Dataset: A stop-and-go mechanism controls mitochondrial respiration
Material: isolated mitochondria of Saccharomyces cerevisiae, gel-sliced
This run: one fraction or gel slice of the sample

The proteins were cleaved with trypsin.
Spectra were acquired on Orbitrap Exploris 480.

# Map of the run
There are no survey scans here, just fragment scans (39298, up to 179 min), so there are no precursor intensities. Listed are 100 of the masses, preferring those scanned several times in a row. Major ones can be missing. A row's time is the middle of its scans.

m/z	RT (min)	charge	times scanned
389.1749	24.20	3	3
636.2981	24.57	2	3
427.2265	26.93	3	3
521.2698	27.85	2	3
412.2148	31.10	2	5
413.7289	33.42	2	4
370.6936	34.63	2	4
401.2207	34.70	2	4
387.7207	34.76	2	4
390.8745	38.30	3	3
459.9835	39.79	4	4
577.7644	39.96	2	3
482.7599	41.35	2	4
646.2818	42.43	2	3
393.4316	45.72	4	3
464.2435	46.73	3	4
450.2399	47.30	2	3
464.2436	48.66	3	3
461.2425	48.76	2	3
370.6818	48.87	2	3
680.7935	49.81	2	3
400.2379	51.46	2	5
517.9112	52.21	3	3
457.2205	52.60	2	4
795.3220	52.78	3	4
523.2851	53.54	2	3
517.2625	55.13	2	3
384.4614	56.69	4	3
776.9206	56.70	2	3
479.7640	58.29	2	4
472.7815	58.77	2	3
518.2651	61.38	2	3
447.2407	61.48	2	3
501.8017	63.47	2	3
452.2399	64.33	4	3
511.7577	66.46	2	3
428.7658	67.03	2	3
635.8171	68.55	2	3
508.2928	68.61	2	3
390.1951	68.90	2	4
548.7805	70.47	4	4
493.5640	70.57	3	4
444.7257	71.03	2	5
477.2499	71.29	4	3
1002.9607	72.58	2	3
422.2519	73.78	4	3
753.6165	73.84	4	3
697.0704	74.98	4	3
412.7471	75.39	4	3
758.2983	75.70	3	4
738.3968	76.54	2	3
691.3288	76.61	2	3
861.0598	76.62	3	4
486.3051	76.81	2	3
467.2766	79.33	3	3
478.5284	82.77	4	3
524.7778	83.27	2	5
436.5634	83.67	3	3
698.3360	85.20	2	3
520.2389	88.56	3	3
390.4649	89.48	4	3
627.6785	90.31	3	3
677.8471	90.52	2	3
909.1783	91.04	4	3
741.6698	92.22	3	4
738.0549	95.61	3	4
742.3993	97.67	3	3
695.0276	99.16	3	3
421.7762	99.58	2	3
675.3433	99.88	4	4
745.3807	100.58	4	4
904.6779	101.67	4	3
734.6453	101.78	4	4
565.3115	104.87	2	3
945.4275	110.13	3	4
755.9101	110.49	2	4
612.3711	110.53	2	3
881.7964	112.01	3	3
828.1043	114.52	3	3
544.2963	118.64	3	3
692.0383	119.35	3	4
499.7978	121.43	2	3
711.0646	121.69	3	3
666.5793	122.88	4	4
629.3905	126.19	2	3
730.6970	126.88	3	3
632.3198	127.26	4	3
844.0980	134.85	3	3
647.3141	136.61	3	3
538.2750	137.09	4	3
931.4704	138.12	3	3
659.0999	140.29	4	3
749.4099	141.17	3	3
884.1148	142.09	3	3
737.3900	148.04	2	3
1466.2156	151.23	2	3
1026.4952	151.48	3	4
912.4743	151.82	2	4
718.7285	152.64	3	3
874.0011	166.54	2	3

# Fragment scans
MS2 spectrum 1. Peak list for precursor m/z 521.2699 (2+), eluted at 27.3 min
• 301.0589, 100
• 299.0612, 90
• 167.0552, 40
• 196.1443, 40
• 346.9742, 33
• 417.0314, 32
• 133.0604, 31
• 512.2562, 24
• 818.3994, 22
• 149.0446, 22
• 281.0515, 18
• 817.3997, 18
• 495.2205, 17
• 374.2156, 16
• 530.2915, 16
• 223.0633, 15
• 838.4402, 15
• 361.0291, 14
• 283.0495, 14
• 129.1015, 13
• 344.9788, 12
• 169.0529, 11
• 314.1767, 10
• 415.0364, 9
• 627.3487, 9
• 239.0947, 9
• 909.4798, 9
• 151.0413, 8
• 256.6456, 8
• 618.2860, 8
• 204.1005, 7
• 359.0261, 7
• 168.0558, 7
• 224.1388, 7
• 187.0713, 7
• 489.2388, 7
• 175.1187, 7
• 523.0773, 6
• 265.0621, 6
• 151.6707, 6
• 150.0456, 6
Proposed sequence: KINSSPPNAN
Match confidence: 70%
Protein: Mitochondrial inner membrane m-AAA protease component YTA10 (AFG3, P39925), if the peptide is right
Fragment annotation:
- y1, 133.0604
- y2-17, 187.0713
- y2, 204.1005
- b5-18^2+, 256.6456
- b6^2+, 314.1767
- y5-17, 495.2205
- y5, 512.2562
- b5, 530.2915
- b6, 627.3487
- b8, 838.4402
- b9, 909.4798

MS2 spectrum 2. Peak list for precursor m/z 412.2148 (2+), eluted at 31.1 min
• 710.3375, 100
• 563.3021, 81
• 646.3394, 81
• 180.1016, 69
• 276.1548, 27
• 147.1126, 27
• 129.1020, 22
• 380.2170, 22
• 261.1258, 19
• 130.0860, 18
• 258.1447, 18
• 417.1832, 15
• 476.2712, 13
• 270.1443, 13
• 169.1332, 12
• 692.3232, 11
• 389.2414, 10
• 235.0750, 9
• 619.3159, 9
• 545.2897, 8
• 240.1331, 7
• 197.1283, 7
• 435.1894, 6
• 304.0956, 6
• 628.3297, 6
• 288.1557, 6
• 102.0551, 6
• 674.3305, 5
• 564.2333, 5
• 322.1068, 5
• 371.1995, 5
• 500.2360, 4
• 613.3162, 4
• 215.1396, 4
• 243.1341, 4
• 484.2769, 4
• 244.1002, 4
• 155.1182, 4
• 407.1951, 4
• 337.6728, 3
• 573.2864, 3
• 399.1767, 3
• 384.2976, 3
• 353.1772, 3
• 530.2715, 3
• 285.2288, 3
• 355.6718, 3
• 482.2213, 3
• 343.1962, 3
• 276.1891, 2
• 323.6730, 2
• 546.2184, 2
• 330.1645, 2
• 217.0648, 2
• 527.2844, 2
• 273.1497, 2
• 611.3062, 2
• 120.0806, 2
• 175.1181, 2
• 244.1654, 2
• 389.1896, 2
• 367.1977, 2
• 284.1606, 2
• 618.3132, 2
Proposed sequence: IM[Oxidation]SSIEK
Match confidence: 99%
Protein: External NADH-ubiquinone oxidoreductase 1, mitochondrial (NDE1, P40215)
Fragment annotation:
- immonium E, 102.0551
- y1-18, 129.1020
- y1-17, 130.0860
- y1, 147.1126
- b2-64, 197.1283
- internal-IE-28, 215.1396
- internal-M[Oxidation]S-18, 217.0648
- internal-M[Oxidation]S, 235.0750
- internal-IE, 243.1341
- y2-18, 258.1447
- b2, 261.1258
- internal-SSI-18, 270.1443
- y5-18^2+, 273.1497
- y2, 276.1548
- b3-64, 284.1606
- internal-SSI, 288.1557
- internal-M[Oxidation]SS-18, 304.0956
- internal-M[Oxidation]SS, 322.1068
- y6-64^2+, 323.6730
- internal-SIE, 330.1645
- y6^2+, 355.6718
- precursor-64^2+, 380.2170
- y3, 389.2414
- a4, 407.1951
- b4-18, 417.1832
- b4, 435.1894
- y4, 476.2712
- b5-64, 484.2769
- y5-18, 545.2897
- y5, 563.3021
- b6-64, 613.3162
- y6-64, 646.3394
- y6-18, 692.3232
- y6, 710.3375

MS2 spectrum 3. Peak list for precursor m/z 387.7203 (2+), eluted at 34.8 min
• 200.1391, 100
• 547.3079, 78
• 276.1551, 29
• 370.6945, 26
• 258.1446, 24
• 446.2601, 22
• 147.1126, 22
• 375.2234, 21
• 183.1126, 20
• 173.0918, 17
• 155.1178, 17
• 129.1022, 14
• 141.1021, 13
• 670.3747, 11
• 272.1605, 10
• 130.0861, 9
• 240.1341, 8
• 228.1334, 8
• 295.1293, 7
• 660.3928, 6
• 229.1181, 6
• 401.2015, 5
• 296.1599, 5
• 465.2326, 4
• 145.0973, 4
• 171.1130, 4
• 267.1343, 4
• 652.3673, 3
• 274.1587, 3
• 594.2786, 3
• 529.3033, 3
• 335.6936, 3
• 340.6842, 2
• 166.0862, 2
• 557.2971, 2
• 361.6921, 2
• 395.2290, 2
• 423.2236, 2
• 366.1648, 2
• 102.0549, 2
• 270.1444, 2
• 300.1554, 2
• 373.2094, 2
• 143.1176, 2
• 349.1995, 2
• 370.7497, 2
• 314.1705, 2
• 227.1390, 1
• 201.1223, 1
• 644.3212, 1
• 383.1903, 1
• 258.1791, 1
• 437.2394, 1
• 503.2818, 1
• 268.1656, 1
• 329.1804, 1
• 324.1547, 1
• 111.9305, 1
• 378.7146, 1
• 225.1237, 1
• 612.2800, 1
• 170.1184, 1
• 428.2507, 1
Proposed sequence: NITAVEK
Match confidence: 99%
Protein: Succinate dehydrogenase [ubiquinone] flavoprotein subunit, mitochondrial (SDH1, Q00711)
Fragment annotation:
- immonium E, 102.0549
- y1-18, 129.1022
- y1-17, 130.0861
- internal-AV-28, 143.1176
- internal-TA-28, 145.0973
- y1, 147.1126
- internal-AV, 171.1130
- internal-TA, 173.0918
- a2, 200.1391
- internal-VE-28, 201.1223
- b2, 228.1334
- internal-VE, 229.1181
- y2-18, 258.1446
- internal-TAV, 272.1605
- y5^2+, 274.1587
- y2, 276.1551
- internal-AVE, 300.1554
- b3, 329.1804
- y3, 375.2234
- precursor-18^2+, 378.7146
- b4-17, 383.1903
- internal-TAVE, 401.2015
- y4-18, 428.2507
- y4, 446.2601
- y5, 547.3079
- y6, 660.3928

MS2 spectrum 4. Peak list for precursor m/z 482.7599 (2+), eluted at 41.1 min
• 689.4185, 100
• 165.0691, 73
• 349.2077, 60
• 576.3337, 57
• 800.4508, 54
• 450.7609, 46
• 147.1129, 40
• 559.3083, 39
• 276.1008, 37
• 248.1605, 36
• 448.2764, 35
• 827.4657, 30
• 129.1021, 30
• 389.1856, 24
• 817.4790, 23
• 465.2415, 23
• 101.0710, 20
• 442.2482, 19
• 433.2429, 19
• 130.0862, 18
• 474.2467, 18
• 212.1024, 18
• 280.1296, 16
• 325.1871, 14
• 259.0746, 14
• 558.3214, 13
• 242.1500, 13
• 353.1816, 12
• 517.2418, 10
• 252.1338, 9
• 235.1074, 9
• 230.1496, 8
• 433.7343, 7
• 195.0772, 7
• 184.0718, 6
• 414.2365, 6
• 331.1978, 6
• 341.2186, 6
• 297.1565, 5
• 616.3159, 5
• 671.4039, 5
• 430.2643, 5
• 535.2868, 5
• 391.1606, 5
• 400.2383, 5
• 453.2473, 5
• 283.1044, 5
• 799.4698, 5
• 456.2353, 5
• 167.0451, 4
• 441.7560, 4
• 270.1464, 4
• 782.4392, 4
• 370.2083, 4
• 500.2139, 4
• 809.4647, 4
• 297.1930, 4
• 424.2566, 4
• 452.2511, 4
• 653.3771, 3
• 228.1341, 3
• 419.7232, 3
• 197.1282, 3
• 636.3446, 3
Proposed sequence: M[Oxidation]QLQVTTK
Match confidence: 99%
Protein: Mitochondrial 2-oxodicarboxylate carrier 1 (ODC1, Q03028)
Fragment annotation:
- immonium Q, 101.0710
- y1-18, 129.1021
- y1-17, 130.0862
- y1, 147.1129
- b2-64, 212.1024
- internal-QV, 228.1341
- y2-18, 230.1496
- internal-QL, 242.1500
- y2, 248.1605
- b2-17, 259.0746
- b2, 276.1008
- b3-64, 325.1871
- y3-18, 331.1978
- internal-LQV, 341.2186
- y3, 349.2077
- internal-QLQ, 370.2083
- b3, 389.1856
- y7-18^2+, 400.2383
- y4-18, 430.2643
- y4, 448.2764
- precursor-64^2+, 450.7609
- b4-64, 453.2473
- precursor-17^2+, 474.2467
- b4-17, 500.2139
- b4, 517.2418
- y5-18, 558.3214
- y5-17, 559.3083
- y5, 576.3337
- b5, 616.3159
- y6-18, 671.4039
- y6, 689.4185
- y7-18, 799.4698
- y7-17, 800.4508
- y7, 817.4790

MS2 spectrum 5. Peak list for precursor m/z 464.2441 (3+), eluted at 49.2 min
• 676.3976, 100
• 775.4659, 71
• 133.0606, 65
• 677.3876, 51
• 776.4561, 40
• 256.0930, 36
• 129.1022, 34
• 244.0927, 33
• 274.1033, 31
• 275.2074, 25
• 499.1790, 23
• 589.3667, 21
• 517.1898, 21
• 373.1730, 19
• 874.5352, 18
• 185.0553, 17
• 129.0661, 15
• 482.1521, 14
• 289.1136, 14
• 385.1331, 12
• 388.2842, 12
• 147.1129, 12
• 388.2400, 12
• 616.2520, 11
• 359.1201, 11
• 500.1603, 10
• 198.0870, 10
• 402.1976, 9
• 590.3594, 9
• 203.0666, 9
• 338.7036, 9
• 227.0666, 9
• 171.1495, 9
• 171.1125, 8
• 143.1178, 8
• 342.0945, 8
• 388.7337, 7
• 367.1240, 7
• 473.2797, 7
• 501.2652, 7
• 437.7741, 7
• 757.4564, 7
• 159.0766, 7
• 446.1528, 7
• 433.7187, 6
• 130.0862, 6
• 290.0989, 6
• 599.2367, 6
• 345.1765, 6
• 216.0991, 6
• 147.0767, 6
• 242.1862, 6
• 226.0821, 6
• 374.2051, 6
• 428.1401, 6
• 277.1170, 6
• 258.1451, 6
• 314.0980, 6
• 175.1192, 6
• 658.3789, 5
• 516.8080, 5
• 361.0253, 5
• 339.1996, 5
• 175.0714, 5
Proposed sequence: DQDSAVVSSNIKK
Match confidence: 99%
Protein: Cytochrome b-c1 complex subunit 2, mitochondrial (QCR2, P07257)
Fragment annotation:
- y1-18, 129.1022
- y1-17, 130.0862
- internal-AV-28, 143.1178
- internal-SS-28, 147.0767
- y1, 147.1129
- internal-SA, 159.0766
- internal-AV, 171.1125
- internal-SS, 175.0714
- internal-DS-18, 185.0553
- internal-DS, 203.0666
- a2, 216.0991
- b2-18, 226.0821
- b2-17, 227.0666
- internal-IK, 242.1862
- b2, 244.0927
- internal-DSA-18, 256.0930
- internal-SAV, 258.1451
- internal-DSA, 274.1033
- y2, 275.2074
- internal-SSN, 289.1136
- y6^2+, 338.7036
- b3-17, 342.0945
- b3, 359.1201
- internal-DSAV, 373.1730
- y7^2+, 388.2400
- internal-SSNI, 402.1976
- b4-18, 428.1401
- y8^2+, 437.7741
- b4, 446.1528
- b5-18, 499.1790
- b5-17, 500.1603
- y10^2+, 516.8080
- b5, 517.1898
- y5, 589.3667
- b6-17, 599.2367
- b6, 616.2520
- y6, 676.3976
- y7-18, 757.4564
- y7, 775.4659
- y8, 874.5352

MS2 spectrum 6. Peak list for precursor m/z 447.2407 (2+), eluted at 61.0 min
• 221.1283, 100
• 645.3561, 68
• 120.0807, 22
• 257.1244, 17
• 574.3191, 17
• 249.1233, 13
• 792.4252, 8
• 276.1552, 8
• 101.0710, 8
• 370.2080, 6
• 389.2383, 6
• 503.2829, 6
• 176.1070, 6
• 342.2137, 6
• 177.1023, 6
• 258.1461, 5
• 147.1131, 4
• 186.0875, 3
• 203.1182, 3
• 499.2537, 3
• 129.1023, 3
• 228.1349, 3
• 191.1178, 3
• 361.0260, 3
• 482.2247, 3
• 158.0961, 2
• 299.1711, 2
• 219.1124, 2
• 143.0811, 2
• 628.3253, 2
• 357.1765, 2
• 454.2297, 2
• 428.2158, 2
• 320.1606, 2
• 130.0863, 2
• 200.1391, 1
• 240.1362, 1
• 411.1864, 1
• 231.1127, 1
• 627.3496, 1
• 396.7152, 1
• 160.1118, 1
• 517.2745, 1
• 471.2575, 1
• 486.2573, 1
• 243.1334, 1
Proposed sequence: TFAANLEK
Match confidence: 99%
Protein: Rotenone-insensitive NADH-ubiquinone oxidoreductase, mitochondrial (NDI1, P32340)
Fragment annotation:
- immonium F, 120.0807
- y1-18, 129.1023
- y1-17, 130.0863
- internal-AA, 143.0811
- y1, 147.1131
- internal-AN, 186.0875
- internal-FA-28, 191.1178
- internal-NL-28, 200.1391
- internal-FA, 219.1124
- a2, 221.1283
- internal-NL, 228.1349
- b2-18, 231.1127
- internal-LE, 243.1334
- b2, 249.1233
- internal-AAN, 257.1244
- y2-18, 258.1461
- y2, 276.1552
- internal-ANL, 299.1711
- b3, 320.1606
- internal-NLE, 357.1765
- internal-AANL, 370.2080
- y3, 389.2383
- y7^2+, 396.7152
- internal-ANLE, 428.2158
- y4-17, 486.2573
- y4, 503.2829
- y5, 574.3191
- y6-18, 627.3496
- y6-17, 628.3253
- y6, 645.3561
- y7, 792.4252

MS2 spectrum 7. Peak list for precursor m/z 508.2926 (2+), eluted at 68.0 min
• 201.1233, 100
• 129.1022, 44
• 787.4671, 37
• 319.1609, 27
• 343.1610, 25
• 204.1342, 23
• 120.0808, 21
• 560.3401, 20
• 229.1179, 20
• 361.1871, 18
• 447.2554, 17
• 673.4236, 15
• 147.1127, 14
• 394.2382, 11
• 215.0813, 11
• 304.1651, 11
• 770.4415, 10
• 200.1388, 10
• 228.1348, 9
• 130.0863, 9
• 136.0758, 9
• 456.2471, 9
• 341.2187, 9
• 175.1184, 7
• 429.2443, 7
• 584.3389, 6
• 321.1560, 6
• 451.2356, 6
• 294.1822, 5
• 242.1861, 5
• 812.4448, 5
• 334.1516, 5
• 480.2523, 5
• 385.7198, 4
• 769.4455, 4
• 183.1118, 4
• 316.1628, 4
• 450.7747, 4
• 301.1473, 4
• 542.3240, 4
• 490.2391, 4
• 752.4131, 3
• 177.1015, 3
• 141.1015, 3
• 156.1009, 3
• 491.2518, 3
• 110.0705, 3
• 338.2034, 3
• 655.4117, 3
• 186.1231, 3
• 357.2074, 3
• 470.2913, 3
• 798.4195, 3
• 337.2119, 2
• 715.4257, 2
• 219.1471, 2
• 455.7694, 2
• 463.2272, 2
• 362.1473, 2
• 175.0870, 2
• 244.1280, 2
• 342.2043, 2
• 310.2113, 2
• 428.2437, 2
Proposed sequence: DINLLKN[Deamidated]GK
Match confidence: 99%
Protein: Single-stranded DNA-binding protein RIM1, mitochondrial (RIM1, P32445)
Fragment annotation:
- y1-18, 129.1022
- y1-17, 130.0863
- y1, 147.1127
- y2-18, 186.1231
- internal-IN-28, 200.1388
- a2, 201.1233
- y2, 204.1342
- internal-IN, 228.1348
- b2, 229.1179
- internal-LK, 242.1861
- internal-KN[Deamidated], 244.1280
- y3, 319.1609
- y6^2+, 337.2119
- internal-INL, 341.2187
- b3, 343.1610
- y7-17^2+, 385.7198
- y7^2+, 394.2382
- y4-18, 429.2443
- y4, 447.2554
- y8^2+, 450.7747
- b4, 456.2471
- y5, 560.3401
- y6, 673.4236
- y7-17, 770.4415
- y7, 787.4671
- b7, 812.4448

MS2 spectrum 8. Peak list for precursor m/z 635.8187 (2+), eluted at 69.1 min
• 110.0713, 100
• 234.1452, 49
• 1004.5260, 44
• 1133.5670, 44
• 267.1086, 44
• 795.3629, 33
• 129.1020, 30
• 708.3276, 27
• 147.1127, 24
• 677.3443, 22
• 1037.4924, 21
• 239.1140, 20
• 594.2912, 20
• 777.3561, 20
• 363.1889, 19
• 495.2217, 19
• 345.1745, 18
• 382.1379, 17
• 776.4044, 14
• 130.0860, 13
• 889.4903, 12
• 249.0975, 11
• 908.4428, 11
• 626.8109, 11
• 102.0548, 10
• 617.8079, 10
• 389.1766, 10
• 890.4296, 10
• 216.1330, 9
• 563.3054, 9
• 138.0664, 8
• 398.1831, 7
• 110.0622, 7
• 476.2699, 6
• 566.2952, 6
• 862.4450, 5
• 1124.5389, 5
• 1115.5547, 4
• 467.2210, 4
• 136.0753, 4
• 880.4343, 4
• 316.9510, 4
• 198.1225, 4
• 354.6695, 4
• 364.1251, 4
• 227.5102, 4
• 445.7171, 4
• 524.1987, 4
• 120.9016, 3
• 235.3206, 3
Proposed sequence: HEDLVNSIESK
Match confidence: 99%
Protein: Cytochrome b-c1 complex subunit 1, mitochondrial (COR1, P07256)
Fragment annotation:
- immonium E, 102.0548
- immonium H, 110.0713
- y1-18, 129.1020
- y1-17, 130.0860
- y1, 147.1127
- y2-18, 216.1330
- y2, 234.1452
- a2, 239.1140
- b2-18, 249.0975
- b2, 267.1086
- y3-18, 345.1745
- b6^2+, 354.6695
- y3, 363.1889
- b3-18, 364.1251
- b3, 382.1379
- b7-18^2+, 389.1766
- b7^2+, 398.1831
- b8-18^2+, 445.7171
- a4, 467.2210
- y4, 476.2699
- b4, 495.2217
- y5, 563.3054
- a5, 566.2952
- b5, 594.2912
- precursor-18^2+, 626.8109
- y6, 677.3443
- b6, 708.3276
- y7, 776.4044
- b7-18, 777.3561
- b7, 795.3629
- y8, 889.4903
- b8-18, 890.4296
- b8, 908.4428
- y9, 1004.5260
- b9, 1037.4924
- y10-18, 1115.5547
- b10, 1124.5389
- y10, 1133.5670

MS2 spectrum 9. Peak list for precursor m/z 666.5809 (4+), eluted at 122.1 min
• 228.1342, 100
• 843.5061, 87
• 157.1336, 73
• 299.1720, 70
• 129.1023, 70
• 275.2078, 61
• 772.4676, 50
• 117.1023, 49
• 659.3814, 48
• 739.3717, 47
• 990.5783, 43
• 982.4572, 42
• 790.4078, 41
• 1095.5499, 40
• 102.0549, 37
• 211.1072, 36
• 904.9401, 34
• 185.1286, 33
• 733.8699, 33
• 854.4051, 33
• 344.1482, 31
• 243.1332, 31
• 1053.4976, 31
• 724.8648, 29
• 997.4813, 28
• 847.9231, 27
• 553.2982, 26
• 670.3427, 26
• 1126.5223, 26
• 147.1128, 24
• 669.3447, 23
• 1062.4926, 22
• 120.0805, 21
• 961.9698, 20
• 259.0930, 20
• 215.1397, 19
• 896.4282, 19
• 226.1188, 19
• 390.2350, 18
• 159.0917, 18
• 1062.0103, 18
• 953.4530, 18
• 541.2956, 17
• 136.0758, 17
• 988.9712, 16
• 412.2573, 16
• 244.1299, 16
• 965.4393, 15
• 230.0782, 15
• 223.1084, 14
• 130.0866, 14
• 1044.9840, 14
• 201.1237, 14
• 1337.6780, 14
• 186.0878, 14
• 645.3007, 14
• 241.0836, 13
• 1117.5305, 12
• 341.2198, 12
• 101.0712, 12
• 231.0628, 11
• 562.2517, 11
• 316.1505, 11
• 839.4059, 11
Proposed sequence: VQALEEANNDLENKIQDWYDKK
Match confidence: 99%
Protein: Keratin, type I cytoskeletal 9 (KRT9, P35527, Homo sapiens) (or a close relative), a common contaminant
Fragment annotation:
- immonium Q, 101.0712
- immonium E, 102.0549
- y1-18, 129.1023
- y1-17, 130.0866
- immonium Y, 136.0758
- y1, 147.1128
- internal-AL-28, 157.1336
- immonium W, 159.0917
- internal-AL, 185.1286
- internal-AN, 186.0878
- b2-17, 211.1072
- internal-LE-28, 215.1397
- b2, 228.1342
- internal-ND, 230.0782
- internal-EE-18, 241.0836
- internal-LE, 243.1332
- internal-DK, 244.1299
- internal-EE, 259.0930
- y2, 275.2078
- b3, 299.1720
- y3, 390.2350
- b4, 412.2573
- b5, 541.2956
- y4, 553.2982
- y10^2+, 669.3447
- b6, 670.3427
- y11-18^2+, 724.8648
- y11^2+, 733.8699
- y5, 739.3717
- y12^2+, 790.4078
- y13-17^2+, 839.4059
- y13^2+, 847.9231
- y6, 854.4051
- y14-17^2+, 896.4282
- y14^2+, 904.9401
- y15-17^2+, 953.4530
- y15^2+, 961.9698
- y7-17, 965.4393
- y7, 982.4572
- y16-17^2+, 988.9712
- y16^2+, 997.4813
- y17-17^2+, 1053.4976
- y17^2+, 1062.0103
- y8, 1095.5499
- y18-18^2+, 1117.5305
- y18^2+, 1126.5223
- y10, 1337.6780

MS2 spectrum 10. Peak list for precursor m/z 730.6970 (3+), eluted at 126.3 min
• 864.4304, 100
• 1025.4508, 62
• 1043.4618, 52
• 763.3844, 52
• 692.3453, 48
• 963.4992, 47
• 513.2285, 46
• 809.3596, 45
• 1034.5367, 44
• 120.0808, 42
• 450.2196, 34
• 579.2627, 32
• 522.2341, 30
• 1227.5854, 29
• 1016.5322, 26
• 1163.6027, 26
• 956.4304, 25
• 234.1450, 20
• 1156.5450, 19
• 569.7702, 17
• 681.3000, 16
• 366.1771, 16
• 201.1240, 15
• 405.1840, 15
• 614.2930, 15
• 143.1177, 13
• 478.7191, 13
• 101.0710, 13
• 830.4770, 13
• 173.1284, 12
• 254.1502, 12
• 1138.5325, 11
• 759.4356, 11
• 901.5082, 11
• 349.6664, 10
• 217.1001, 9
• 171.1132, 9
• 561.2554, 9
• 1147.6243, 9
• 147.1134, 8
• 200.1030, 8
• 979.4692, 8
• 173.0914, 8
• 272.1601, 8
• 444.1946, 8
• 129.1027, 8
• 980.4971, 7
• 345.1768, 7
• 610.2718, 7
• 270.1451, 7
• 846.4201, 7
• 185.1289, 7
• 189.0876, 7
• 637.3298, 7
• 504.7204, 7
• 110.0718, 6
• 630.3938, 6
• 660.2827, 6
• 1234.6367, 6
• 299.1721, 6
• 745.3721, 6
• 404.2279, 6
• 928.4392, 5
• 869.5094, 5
Proposed sequence: DLHPM[Oxidation]AQFSIAVTALESESK
Match confidence: 99%
Protein: Citrate synthase, mitochondrial (CIT1, P00890) (or a close relative)
Fragment annotation:
- immonium Q, 101.0710
- immonium H, 110.0718
- immonium F, 120.0808
- y1-18, 129.1027
- internal-AV-28, 143.1177
- y1, 147.1134
- internal-AV, 171.1132
- y3-18^2+, 173.0914
- internal-IA, 185.1289
- internal-AQ, 200.1030
- a2, 201.1240
- y4-17^2+, 217.1001
- y2, 234.1450
- internal-SIA-18, 254.1502
- internal-SIA, 272.1601
- y3-18, 345.1768
- b3, 366.1771
- b7^2+, 405.1840
- internal-PM[Oxidation]AQ, 444.1946
- y4, 450.2196
- b8^2+, 478.7191
- b9-18^2+, 513.2285
- b9^2+, 522.2341
- y5-18, 561.2554
- b10-18^2+, 569.7702
- y5, 579.2627
- b5, 610.2718
- b11^2+, 614.2930
- b6, 681.3000
- y6, 692.3453
- y7-18, 745.3721
- y7, 763.3844
- b7, 809.3596
- y8-18, 846.4201
- y8, 864.4304
- a8, 928.4392
- b8, 956.4304
- y9, 963.4992
- b9-64, 979.4692
- y10-18, 1016.5322
- b9-18, 1025.4508
- y10, 1034.5367
- b9, 1043.4618
- b10-18, 1138.5325
- y11, 1147.6243
- b10, 1156.5450
- b11, 1227.5854

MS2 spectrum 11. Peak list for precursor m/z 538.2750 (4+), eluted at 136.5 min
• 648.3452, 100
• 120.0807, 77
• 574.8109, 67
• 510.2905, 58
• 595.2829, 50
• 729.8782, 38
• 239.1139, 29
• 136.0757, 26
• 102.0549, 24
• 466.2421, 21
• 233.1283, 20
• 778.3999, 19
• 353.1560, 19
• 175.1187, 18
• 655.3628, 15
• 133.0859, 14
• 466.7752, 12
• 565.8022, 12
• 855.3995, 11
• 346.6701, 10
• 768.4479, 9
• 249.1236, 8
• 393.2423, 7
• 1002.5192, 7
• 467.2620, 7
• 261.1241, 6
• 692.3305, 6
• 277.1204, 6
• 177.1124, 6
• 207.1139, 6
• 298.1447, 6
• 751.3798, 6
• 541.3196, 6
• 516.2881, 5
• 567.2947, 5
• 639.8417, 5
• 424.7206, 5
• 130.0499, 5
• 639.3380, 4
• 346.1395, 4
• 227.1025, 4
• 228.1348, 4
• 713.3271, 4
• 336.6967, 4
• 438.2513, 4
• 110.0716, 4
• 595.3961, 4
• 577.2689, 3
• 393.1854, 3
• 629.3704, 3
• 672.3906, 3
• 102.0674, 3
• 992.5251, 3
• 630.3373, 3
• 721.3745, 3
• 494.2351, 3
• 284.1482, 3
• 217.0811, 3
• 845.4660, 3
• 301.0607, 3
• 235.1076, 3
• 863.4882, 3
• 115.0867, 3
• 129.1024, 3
Proposed sequence: THNLEPYFESFINNLRR
Match confidence: 99%
Protein: Keratin, type II cytoskeletal 1 (KRT1, P04264, Homo sapiens) (or a close relative), a common contaminant
Fragment annotation:
- immonium E, 102.0549
- immonium H, 110.0716
- immonium F, 120.0807
- immonium Y, 136.0757
- y1, 175.1187
- internal-SF-28, 207.1139
- internal-ES, 217.0811
- internal-EP, 227.1025
- internal-NL, 228.1348
- internal-PY-28, 233.1283
- internal-SF, 235.1076
- b2, 239.1139
- internal-FE-28, 249.1236
- internal-PY, 261.1241
- internal-FE, 277.1204
- b5^2+, 298.1447
- y5^2+, 336.6967
- b6^2+, 346.6701
- b3, 353.1560
- y6^2+, 393.2423
- b4, 466.2421
- y7^2+, 466.7752
- internal-HNLE, 494.2351
- y8^2+, 510.2905
- y4-17, 541.3196
- y9-18^2+, 565.8022
- y9^2+, 574.8109
- b5-18, 577.2689
- b5, 595.2829
- y10-18^2+, 639.3380
- y10-18^2+ M+1, 639.8417
- y10^2+, 648.3452
- y5-17, 655.3628
- y5, 672.3906
- b6, 692.3305
- y11^2+, 729.8782
- y6-17, 768.4479
- y12^2+, 778.3999
- b7, 855.3995

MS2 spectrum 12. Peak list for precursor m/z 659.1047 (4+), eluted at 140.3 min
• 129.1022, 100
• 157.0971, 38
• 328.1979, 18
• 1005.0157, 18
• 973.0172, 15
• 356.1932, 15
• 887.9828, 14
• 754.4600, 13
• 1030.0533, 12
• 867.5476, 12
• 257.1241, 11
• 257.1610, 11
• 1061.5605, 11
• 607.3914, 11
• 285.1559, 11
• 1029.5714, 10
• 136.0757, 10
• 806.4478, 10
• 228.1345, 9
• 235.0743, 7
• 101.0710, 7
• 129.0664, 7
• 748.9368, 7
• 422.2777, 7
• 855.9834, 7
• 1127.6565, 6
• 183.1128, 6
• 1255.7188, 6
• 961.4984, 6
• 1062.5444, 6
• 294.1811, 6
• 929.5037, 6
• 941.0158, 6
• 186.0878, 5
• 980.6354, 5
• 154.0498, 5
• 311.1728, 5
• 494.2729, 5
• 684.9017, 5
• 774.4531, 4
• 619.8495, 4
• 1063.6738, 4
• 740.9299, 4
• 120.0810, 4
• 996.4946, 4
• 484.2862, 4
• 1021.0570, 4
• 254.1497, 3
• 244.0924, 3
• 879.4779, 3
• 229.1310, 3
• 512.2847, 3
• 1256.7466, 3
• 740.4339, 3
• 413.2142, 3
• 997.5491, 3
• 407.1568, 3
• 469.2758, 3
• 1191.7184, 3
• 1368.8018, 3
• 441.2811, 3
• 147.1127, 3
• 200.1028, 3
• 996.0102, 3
Proposed sequence: GVAGAGVISM[Oxidation]YDQLQM[Oxidation]ILFGKKFK
Match confidence: 90%
Protein: ADP,ATP carrier protein 2 (PET9, P18239)
Fragment annotation:
- immonium Q, 101.0710
- immonium F, 120.0810
- internal-AG, 129.0664
- a2, 129.1022
- immonium Y, 136.0757
- y1, 147.1127
- b2, 157.0971
- internal-GAG, 186.0878
- internal-AGA, 200.1028
- b3, 228.1345
- internal-SM[Oxidation], 235.0743
- internal-DQ, 244.0924
- internal-AGAG, 257.1241
- a4, 257.1610
- b4, 285.1559
- y2, 294.1811
- a5, 328.1979
- b5, 356.1932
- internal-YDQ, 407.1568
- b6, 413.2142
- y3, 422.2777
- a7, 484.2862
- b7-18, 494.2729
- b7, 512.2847
- y5, 607.3914
- y10-17^2+, 619.8495
- y11^2+, 684.9017
- y12^2+, 748.9368
- y6, 754.4600
- y13-64^2+, 774.4531
- y13^2+, 806.4478
- y14-64^2+, 855.9834
- y7, 867.5476
- y14^2+, 887.9828
- y15-64^2+, 929.5037
- y15^2+, 961.4984
- y16-64^2+, 973.0172
- y8, 980.6354
- y16-18^2+, 996.0102
- y16-17^2+, 996.4946
- y16^2+, 1005.0157
- y17^2+, 1061.5605
- y9, 1127.6565
- y10-64, 1191.7184
- y10, 1255.7188
- y11, 1368.8018

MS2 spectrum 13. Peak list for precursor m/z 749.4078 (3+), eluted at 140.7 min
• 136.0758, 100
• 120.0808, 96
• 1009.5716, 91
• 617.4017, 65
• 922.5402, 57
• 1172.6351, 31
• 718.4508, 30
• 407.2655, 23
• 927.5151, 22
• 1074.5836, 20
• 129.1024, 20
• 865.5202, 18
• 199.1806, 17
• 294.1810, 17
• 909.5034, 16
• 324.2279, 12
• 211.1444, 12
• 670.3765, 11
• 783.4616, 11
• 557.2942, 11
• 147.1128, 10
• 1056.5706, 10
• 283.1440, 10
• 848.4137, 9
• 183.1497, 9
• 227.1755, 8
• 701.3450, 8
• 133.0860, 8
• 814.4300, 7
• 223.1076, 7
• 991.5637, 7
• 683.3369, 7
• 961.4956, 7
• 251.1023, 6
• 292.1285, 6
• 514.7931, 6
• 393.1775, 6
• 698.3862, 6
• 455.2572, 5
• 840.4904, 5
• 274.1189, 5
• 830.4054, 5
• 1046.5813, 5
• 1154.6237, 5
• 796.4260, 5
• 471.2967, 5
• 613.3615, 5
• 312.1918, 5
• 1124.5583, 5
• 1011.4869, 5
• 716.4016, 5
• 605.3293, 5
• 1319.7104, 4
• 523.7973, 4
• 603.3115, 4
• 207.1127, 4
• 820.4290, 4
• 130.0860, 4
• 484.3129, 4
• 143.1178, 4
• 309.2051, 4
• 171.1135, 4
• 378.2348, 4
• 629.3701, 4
Proposed sequence: ILKEEGIGSFYSGFTPILFK
Match confidence: 99%
Protein: Mitochondrial phosphate carrier protein (MIR1, P23641)
Fragment annotation:
- immonium F, 120.0808
- y1-18, 129.1024
- y1-17, 130.0860
- immonium Y, 136.0758
- internal-GI-28, 143.1178
- y1, 147.1128
- internal-GI, 171.1135
- internal-PI-28, 183.1497
- a2, 199.1806
- internal-PI, 211.1444
- internal-YS-28, 223.1076
- b2, 227.1755
- internal-YS, 251.1023
- internal-GSF-18, 274.1189
- internal-GSF, 292.1285
- y2, 294.1810
- y5^2+, 309.2051
- internal-TPI, 312.1918
- internal-PIL, 324.2279
- internal-SGFT, 393.1775
- y3, 407.2655
- b9-18^2+, 455.2572
- internal-PILF, 471.2967
- b4, 484.3129
- b5, 613.3615
- y5, 617.4017
- b6, 670.3765
- y6, 718.4508
- b7, 783.4616
- b8, 840.4904
- y7, 865.5202
- b9-18, 909.5034
- y8, 922.5402
- b9, 927.5151
- y9-18, 991.5637
- y9, 1009.5716
- b10-18, 1056.5706
- b10, 1074.5836
- y10-18, 1154.6237
- y10, 1172.6351
- y11, 1319.7104

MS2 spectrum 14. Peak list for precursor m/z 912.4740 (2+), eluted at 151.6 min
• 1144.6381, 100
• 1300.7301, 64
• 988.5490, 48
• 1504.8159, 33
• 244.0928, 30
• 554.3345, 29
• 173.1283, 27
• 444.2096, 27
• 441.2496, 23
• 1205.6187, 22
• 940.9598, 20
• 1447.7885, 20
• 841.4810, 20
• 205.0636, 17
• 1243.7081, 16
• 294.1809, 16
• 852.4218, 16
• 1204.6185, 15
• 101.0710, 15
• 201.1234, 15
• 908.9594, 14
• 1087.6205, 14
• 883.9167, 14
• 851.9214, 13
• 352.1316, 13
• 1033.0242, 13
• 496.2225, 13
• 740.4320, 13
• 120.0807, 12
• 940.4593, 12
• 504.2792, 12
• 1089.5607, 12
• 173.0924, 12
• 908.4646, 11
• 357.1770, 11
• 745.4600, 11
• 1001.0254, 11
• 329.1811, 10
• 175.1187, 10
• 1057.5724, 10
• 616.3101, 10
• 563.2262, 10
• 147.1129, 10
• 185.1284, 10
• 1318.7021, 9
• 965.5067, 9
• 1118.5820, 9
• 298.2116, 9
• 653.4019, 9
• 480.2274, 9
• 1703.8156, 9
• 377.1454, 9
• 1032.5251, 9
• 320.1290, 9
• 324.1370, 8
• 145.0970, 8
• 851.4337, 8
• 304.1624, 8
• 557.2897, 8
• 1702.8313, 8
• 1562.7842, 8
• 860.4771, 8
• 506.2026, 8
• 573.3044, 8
Proposed sequence: TAM[Oxidation]GFGVGVFTSVLFFK
Match confidence: 99%
Protein: MICOS complex subunit MIC10 (MIC10, Q96VH5)
Fragment annotation:
- immonium F, 120.0807
- a2, 145.0970
- y1, 147.1129
- b2, 173.0924
- internal-M[Oxidation]G, 205.0636
- y2, 294.1809
- b3, 320.1290
- internal-M[Oxidation]GF, 352.1316
- b4, 377.1454
- y3, 441.2496
- b5-18, 506.2026
- y4, 554.3345
- b6-18, 563.2262
- b7-64, 616.3101
- y5, 653.4019
- y6, 740.4320
- y7, 841.4810
- y8, 988.5490
- y9, 1087.6205
- y10, 1144.6381
- y11, 1243.7081
- y12, 1300.7301
- y13, 1447.7885
- y14, 1504.8159

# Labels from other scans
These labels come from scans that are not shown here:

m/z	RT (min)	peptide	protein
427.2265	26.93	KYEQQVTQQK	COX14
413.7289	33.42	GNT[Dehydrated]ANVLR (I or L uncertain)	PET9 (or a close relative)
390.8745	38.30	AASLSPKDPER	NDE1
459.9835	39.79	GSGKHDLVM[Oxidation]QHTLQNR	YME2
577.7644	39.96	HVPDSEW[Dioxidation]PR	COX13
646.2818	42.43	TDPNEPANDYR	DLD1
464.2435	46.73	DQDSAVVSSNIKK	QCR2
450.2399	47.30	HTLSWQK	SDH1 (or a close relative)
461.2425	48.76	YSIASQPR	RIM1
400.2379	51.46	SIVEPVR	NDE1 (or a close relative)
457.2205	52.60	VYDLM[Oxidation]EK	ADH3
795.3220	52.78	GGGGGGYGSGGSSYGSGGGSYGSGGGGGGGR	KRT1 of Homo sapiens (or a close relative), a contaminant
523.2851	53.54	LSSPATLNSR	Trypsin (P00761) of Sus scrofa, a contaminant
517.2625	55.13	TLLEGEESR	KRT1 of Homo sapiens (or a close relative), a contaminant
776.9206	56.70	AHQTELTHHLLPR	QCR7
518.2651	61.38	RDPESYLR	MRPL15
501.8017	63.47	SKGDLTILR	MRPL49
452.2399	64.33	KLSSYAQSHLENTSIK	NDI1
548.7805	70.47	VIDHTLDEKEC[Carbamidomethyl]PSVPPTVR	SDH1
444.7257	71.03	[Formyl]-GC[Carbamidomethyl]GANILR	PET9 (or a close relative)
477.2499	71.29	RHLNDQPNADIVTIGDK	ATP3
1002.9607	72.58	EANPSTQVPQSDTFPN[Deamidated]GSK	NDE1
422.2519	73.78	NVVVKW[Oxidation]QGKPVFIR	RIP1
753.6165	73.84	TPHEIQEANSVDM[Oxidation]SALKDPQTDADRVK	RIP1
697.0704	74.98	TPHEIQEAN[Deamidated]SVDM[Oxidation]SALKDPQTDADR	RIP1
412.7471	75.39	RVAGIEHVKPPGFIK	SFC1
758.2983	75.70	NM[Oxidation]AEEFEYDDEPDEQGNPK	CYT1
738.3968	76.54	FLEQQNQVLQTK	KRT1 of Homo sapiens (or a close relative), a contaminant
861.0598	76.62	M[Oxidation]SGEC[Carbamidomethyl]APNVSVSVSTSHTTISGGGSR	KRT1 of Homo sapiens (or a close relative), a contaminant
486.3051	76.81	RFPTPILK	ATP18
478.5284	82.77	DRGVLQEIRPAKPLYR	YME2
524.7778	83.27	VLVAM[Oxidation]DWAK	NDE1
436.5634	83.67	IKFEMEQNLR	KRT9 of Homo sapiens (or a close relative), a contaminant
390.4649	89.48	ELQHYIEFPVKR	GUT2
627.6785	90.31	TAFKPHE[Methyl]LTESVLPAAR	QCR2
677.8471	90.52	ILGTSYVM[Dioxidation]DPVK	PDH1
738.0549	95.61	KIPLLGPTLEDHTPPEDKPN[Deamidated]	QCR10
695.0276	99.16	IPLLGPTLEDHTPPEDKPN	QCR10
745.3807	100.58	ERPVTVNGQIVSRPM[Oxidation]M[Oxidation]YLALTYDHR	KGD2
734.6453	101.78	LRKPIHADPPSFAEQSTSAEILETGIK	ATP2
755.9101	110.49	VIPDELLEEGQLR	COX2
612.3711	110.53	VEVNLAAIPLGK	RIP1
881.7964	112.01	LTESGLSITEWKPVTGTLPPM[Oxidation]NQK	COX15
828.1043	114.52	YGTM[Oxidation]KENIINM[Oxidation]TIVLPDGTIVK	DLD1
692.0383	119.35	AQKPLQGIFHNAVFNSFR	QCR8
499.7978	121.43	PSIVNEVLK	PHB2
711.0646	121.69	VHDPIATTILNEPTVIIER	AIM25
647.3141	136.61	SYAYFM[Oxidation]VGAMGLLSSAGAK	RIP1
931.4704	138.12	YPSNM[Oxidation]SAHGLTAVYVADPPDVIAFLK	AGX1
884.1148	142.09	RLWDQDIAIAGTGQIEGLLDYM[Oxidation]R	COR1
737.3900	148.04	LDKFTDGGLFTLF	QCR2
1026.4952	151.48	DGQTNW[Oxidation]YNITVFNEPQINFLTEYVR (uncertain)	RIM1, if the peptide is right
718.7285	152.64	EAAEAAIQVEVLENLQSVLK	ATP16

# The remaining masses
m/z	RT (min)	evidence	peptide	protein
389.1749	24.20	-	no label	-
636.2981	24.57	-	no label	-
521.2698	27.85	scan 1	KINSSPPNAN (uncertain)	AFG3, if the peptide is right
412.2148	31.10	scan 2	IM[Oxidation]SSIEK	NDE1
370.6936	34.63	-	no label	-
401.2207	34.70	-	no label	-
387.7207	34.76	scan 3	NITAVEK	SDH1
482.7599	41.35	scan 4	M[Oxidation]QLQVTTK	ODC1
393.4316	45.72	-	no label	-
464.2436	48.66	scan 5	DQDSAVVSSNIKK	QCR2
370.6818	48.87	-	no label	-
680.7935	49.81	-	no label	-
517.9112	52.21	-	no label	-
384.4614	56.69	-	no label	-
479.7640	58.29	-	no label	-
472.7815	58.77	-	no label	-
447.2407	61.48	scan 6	TFAANLEK	NDI1
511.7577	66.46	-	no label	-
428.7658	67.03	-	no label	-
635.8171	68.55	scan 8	HEDLVNSIESK	COR1
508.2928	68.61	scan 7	DINLLKN[Deamidated]GK	RIM1
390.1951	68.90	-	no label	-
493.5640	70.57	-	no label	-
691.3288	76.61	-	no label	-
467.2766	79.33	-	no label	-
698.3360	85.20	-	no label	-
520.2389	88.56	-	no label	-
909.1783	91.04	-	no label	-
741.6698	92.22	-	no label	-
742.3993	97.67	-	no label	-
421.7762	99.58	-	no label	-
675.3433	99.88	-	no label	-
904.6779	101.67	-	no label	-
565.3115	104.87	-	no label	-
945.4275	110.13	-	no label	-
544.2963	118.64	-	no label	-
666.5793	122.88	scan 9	VQALEEANNDLENKIQDWYDKK	KRT9 of Homo sapiens (or a close relative), a contaminant
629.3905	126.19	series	probably a PEG-type polymer or detergent, one of a series with steps of C2H4O	-
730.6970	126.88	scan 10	DLHPM[Oxidation]AQFSIAVTALESESK	CIT1 (or a close relative)
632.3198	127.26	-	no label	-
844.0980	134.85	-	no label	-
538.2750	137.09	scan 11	THNLEPYFESFINNLRR	KRT1 of Homo sapiens (or a close relative), a contaminant
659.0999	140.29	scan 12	GVAGAGVISM[Oxidation]YDQLQM[Oxidation]ILFGKKFK	PET9
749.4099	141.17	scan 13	ILKEEGIGSFYSGFTPILFK	MIR1
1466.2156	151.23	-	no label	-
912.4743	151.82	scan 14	TAM[Oxidation]GFGVGVFTSVLFFK	MIC10
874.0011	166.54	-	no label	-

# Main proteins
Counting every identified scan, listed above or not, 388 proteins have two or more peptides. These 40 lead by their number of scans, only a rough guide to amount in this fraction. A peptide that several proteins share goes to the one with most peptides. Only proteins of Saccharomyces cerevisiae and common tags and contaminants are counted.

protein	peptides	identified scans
ADP,ATP carrier protein 2 (PET9, P18239)	122	752
Cytochrome b-c1 complex subunit 2, mitochondrial (QCR2, P07257)	131	717
Cytochrome b-c1 complex subunit 1, mitochondrial (COR1, P07256)	130	569
ATP synthase subunit beta, mitochondrial (ATP2, P00830)	78	356
ATP synthase subunit alpha, mitochondrial (ATP1, P07251)	98	355
Keratin, type I cytoskeletal 9 (KRT9, P35527, Homo sapiens), a common contaminant	59	347
Dihydrolipoyllysine-residue succinyltransferase component of 2-oxoglutarate dehydrogenase complex, mitochondrial (KGD2, P19262)	78	339
Cytochrome b-c1 complex subunit Rieske, mitochondrial (RIP1, P08067)	48	320
Keratin, type II cytoskeletal 1 (KRT1, P04264, Homo sapiens), a common contaminant	77	302
Cytochrome c1, heme protein, mitochondrial (CYT1, P07143)	37	299
Cytochrome b-c1 complex subunit 7, mitochondrial (QCR7, P00128)	37	295
Prohibitin-2 (PHB2, P50085)	70	284
Prohibitin-1 (PHB1, P40961)	62	248
Mitochondrial inner membrane m-AAA protease component YTA12 (YTA12, P40341)	83	247
Cytochrome c oxidase subunit 13, mitochondrial (COX13, P32799)	32	229
External NADH-ubiquinone oxidoreductase 1, mitochondrial (NDE1, P40215)	65	182
Mitochondrial escape protein 2 (YME2, P32843)	77	174
D-lactate dehydrogenase [cytochrome] 1, mitochondrial (DLD1, P32891)	61	169
Cytochrome c oxidase subunit 5A, mitochondrial (COX5A, P00424)	39	167
Mitochondrial phosphate carrier protein (MIR1, P23641)	49	163
Probable 2-methylcitrate dehydratase (PDH1, Q12428)	50	161
Cytochrome c oxidase subunit 2 (COX2, P00410)	36	152
Cytochrome c oxidase subunit 4, mitochondrial (COX4, P04037)	36	143
Plasma membrane ATPase 1 (PMA1, P05030)	57	142
Succinate/fumarate mitochondrial transporter (SFC1, P33303)	34	140
Rotenone-insensitive NADH-ubiquinone oxidoreductase, mitochondrial (NDI1, P32340)	49	134
Succinate dehydrogenase [ubiquinone] flavoprotein subunit, mitochondrial (SDH1, Q00711)	50	131
Trypsin (P00761, Sus scrofa), a common contaminant	17	123
Mitochondrial inner membrane m-AAA protease component YTA10 (AFG3, P39925)	44	122
Keratin, type I cytoskeletal 10 (KRT10, P13645, Homo sapiens), a common contaminant	44	116
2-oxoglutarate dehydrogenase, mitochondrial (KGD1, P20967)	51	111
Cytochrome c oxidase subunit 6, mitochondrial (COX6, P00427)	23	106
Cytochrome b-c1 complex subunit 10, mitochondrial (QCR10, P37299)	17	101
Glycerol-3-phosphate dehydrogenase, mitochondrial (GUT2, P32191)	47	95
Mitochondrial 2-oxodicarboxylate carrier 1 (ODC1, Q03028)	34	95
Alcohol dehydrogenase 3, mitochondrial (ADH3, P07246)	34	93
ATP synthase subunit gamma, mitochondrial (ATP3, P38077)	32	93
Cytochrome b-c1 complex subunit 8, mitochondrial (QCR8, P08525)	21	93
ATP synthase subunit 5, mitochondrial (ATP5, P09457)	27	87
Single-stranded DNA-binding protein RIM1, mitochondrial (RIM1, P32445)	24	83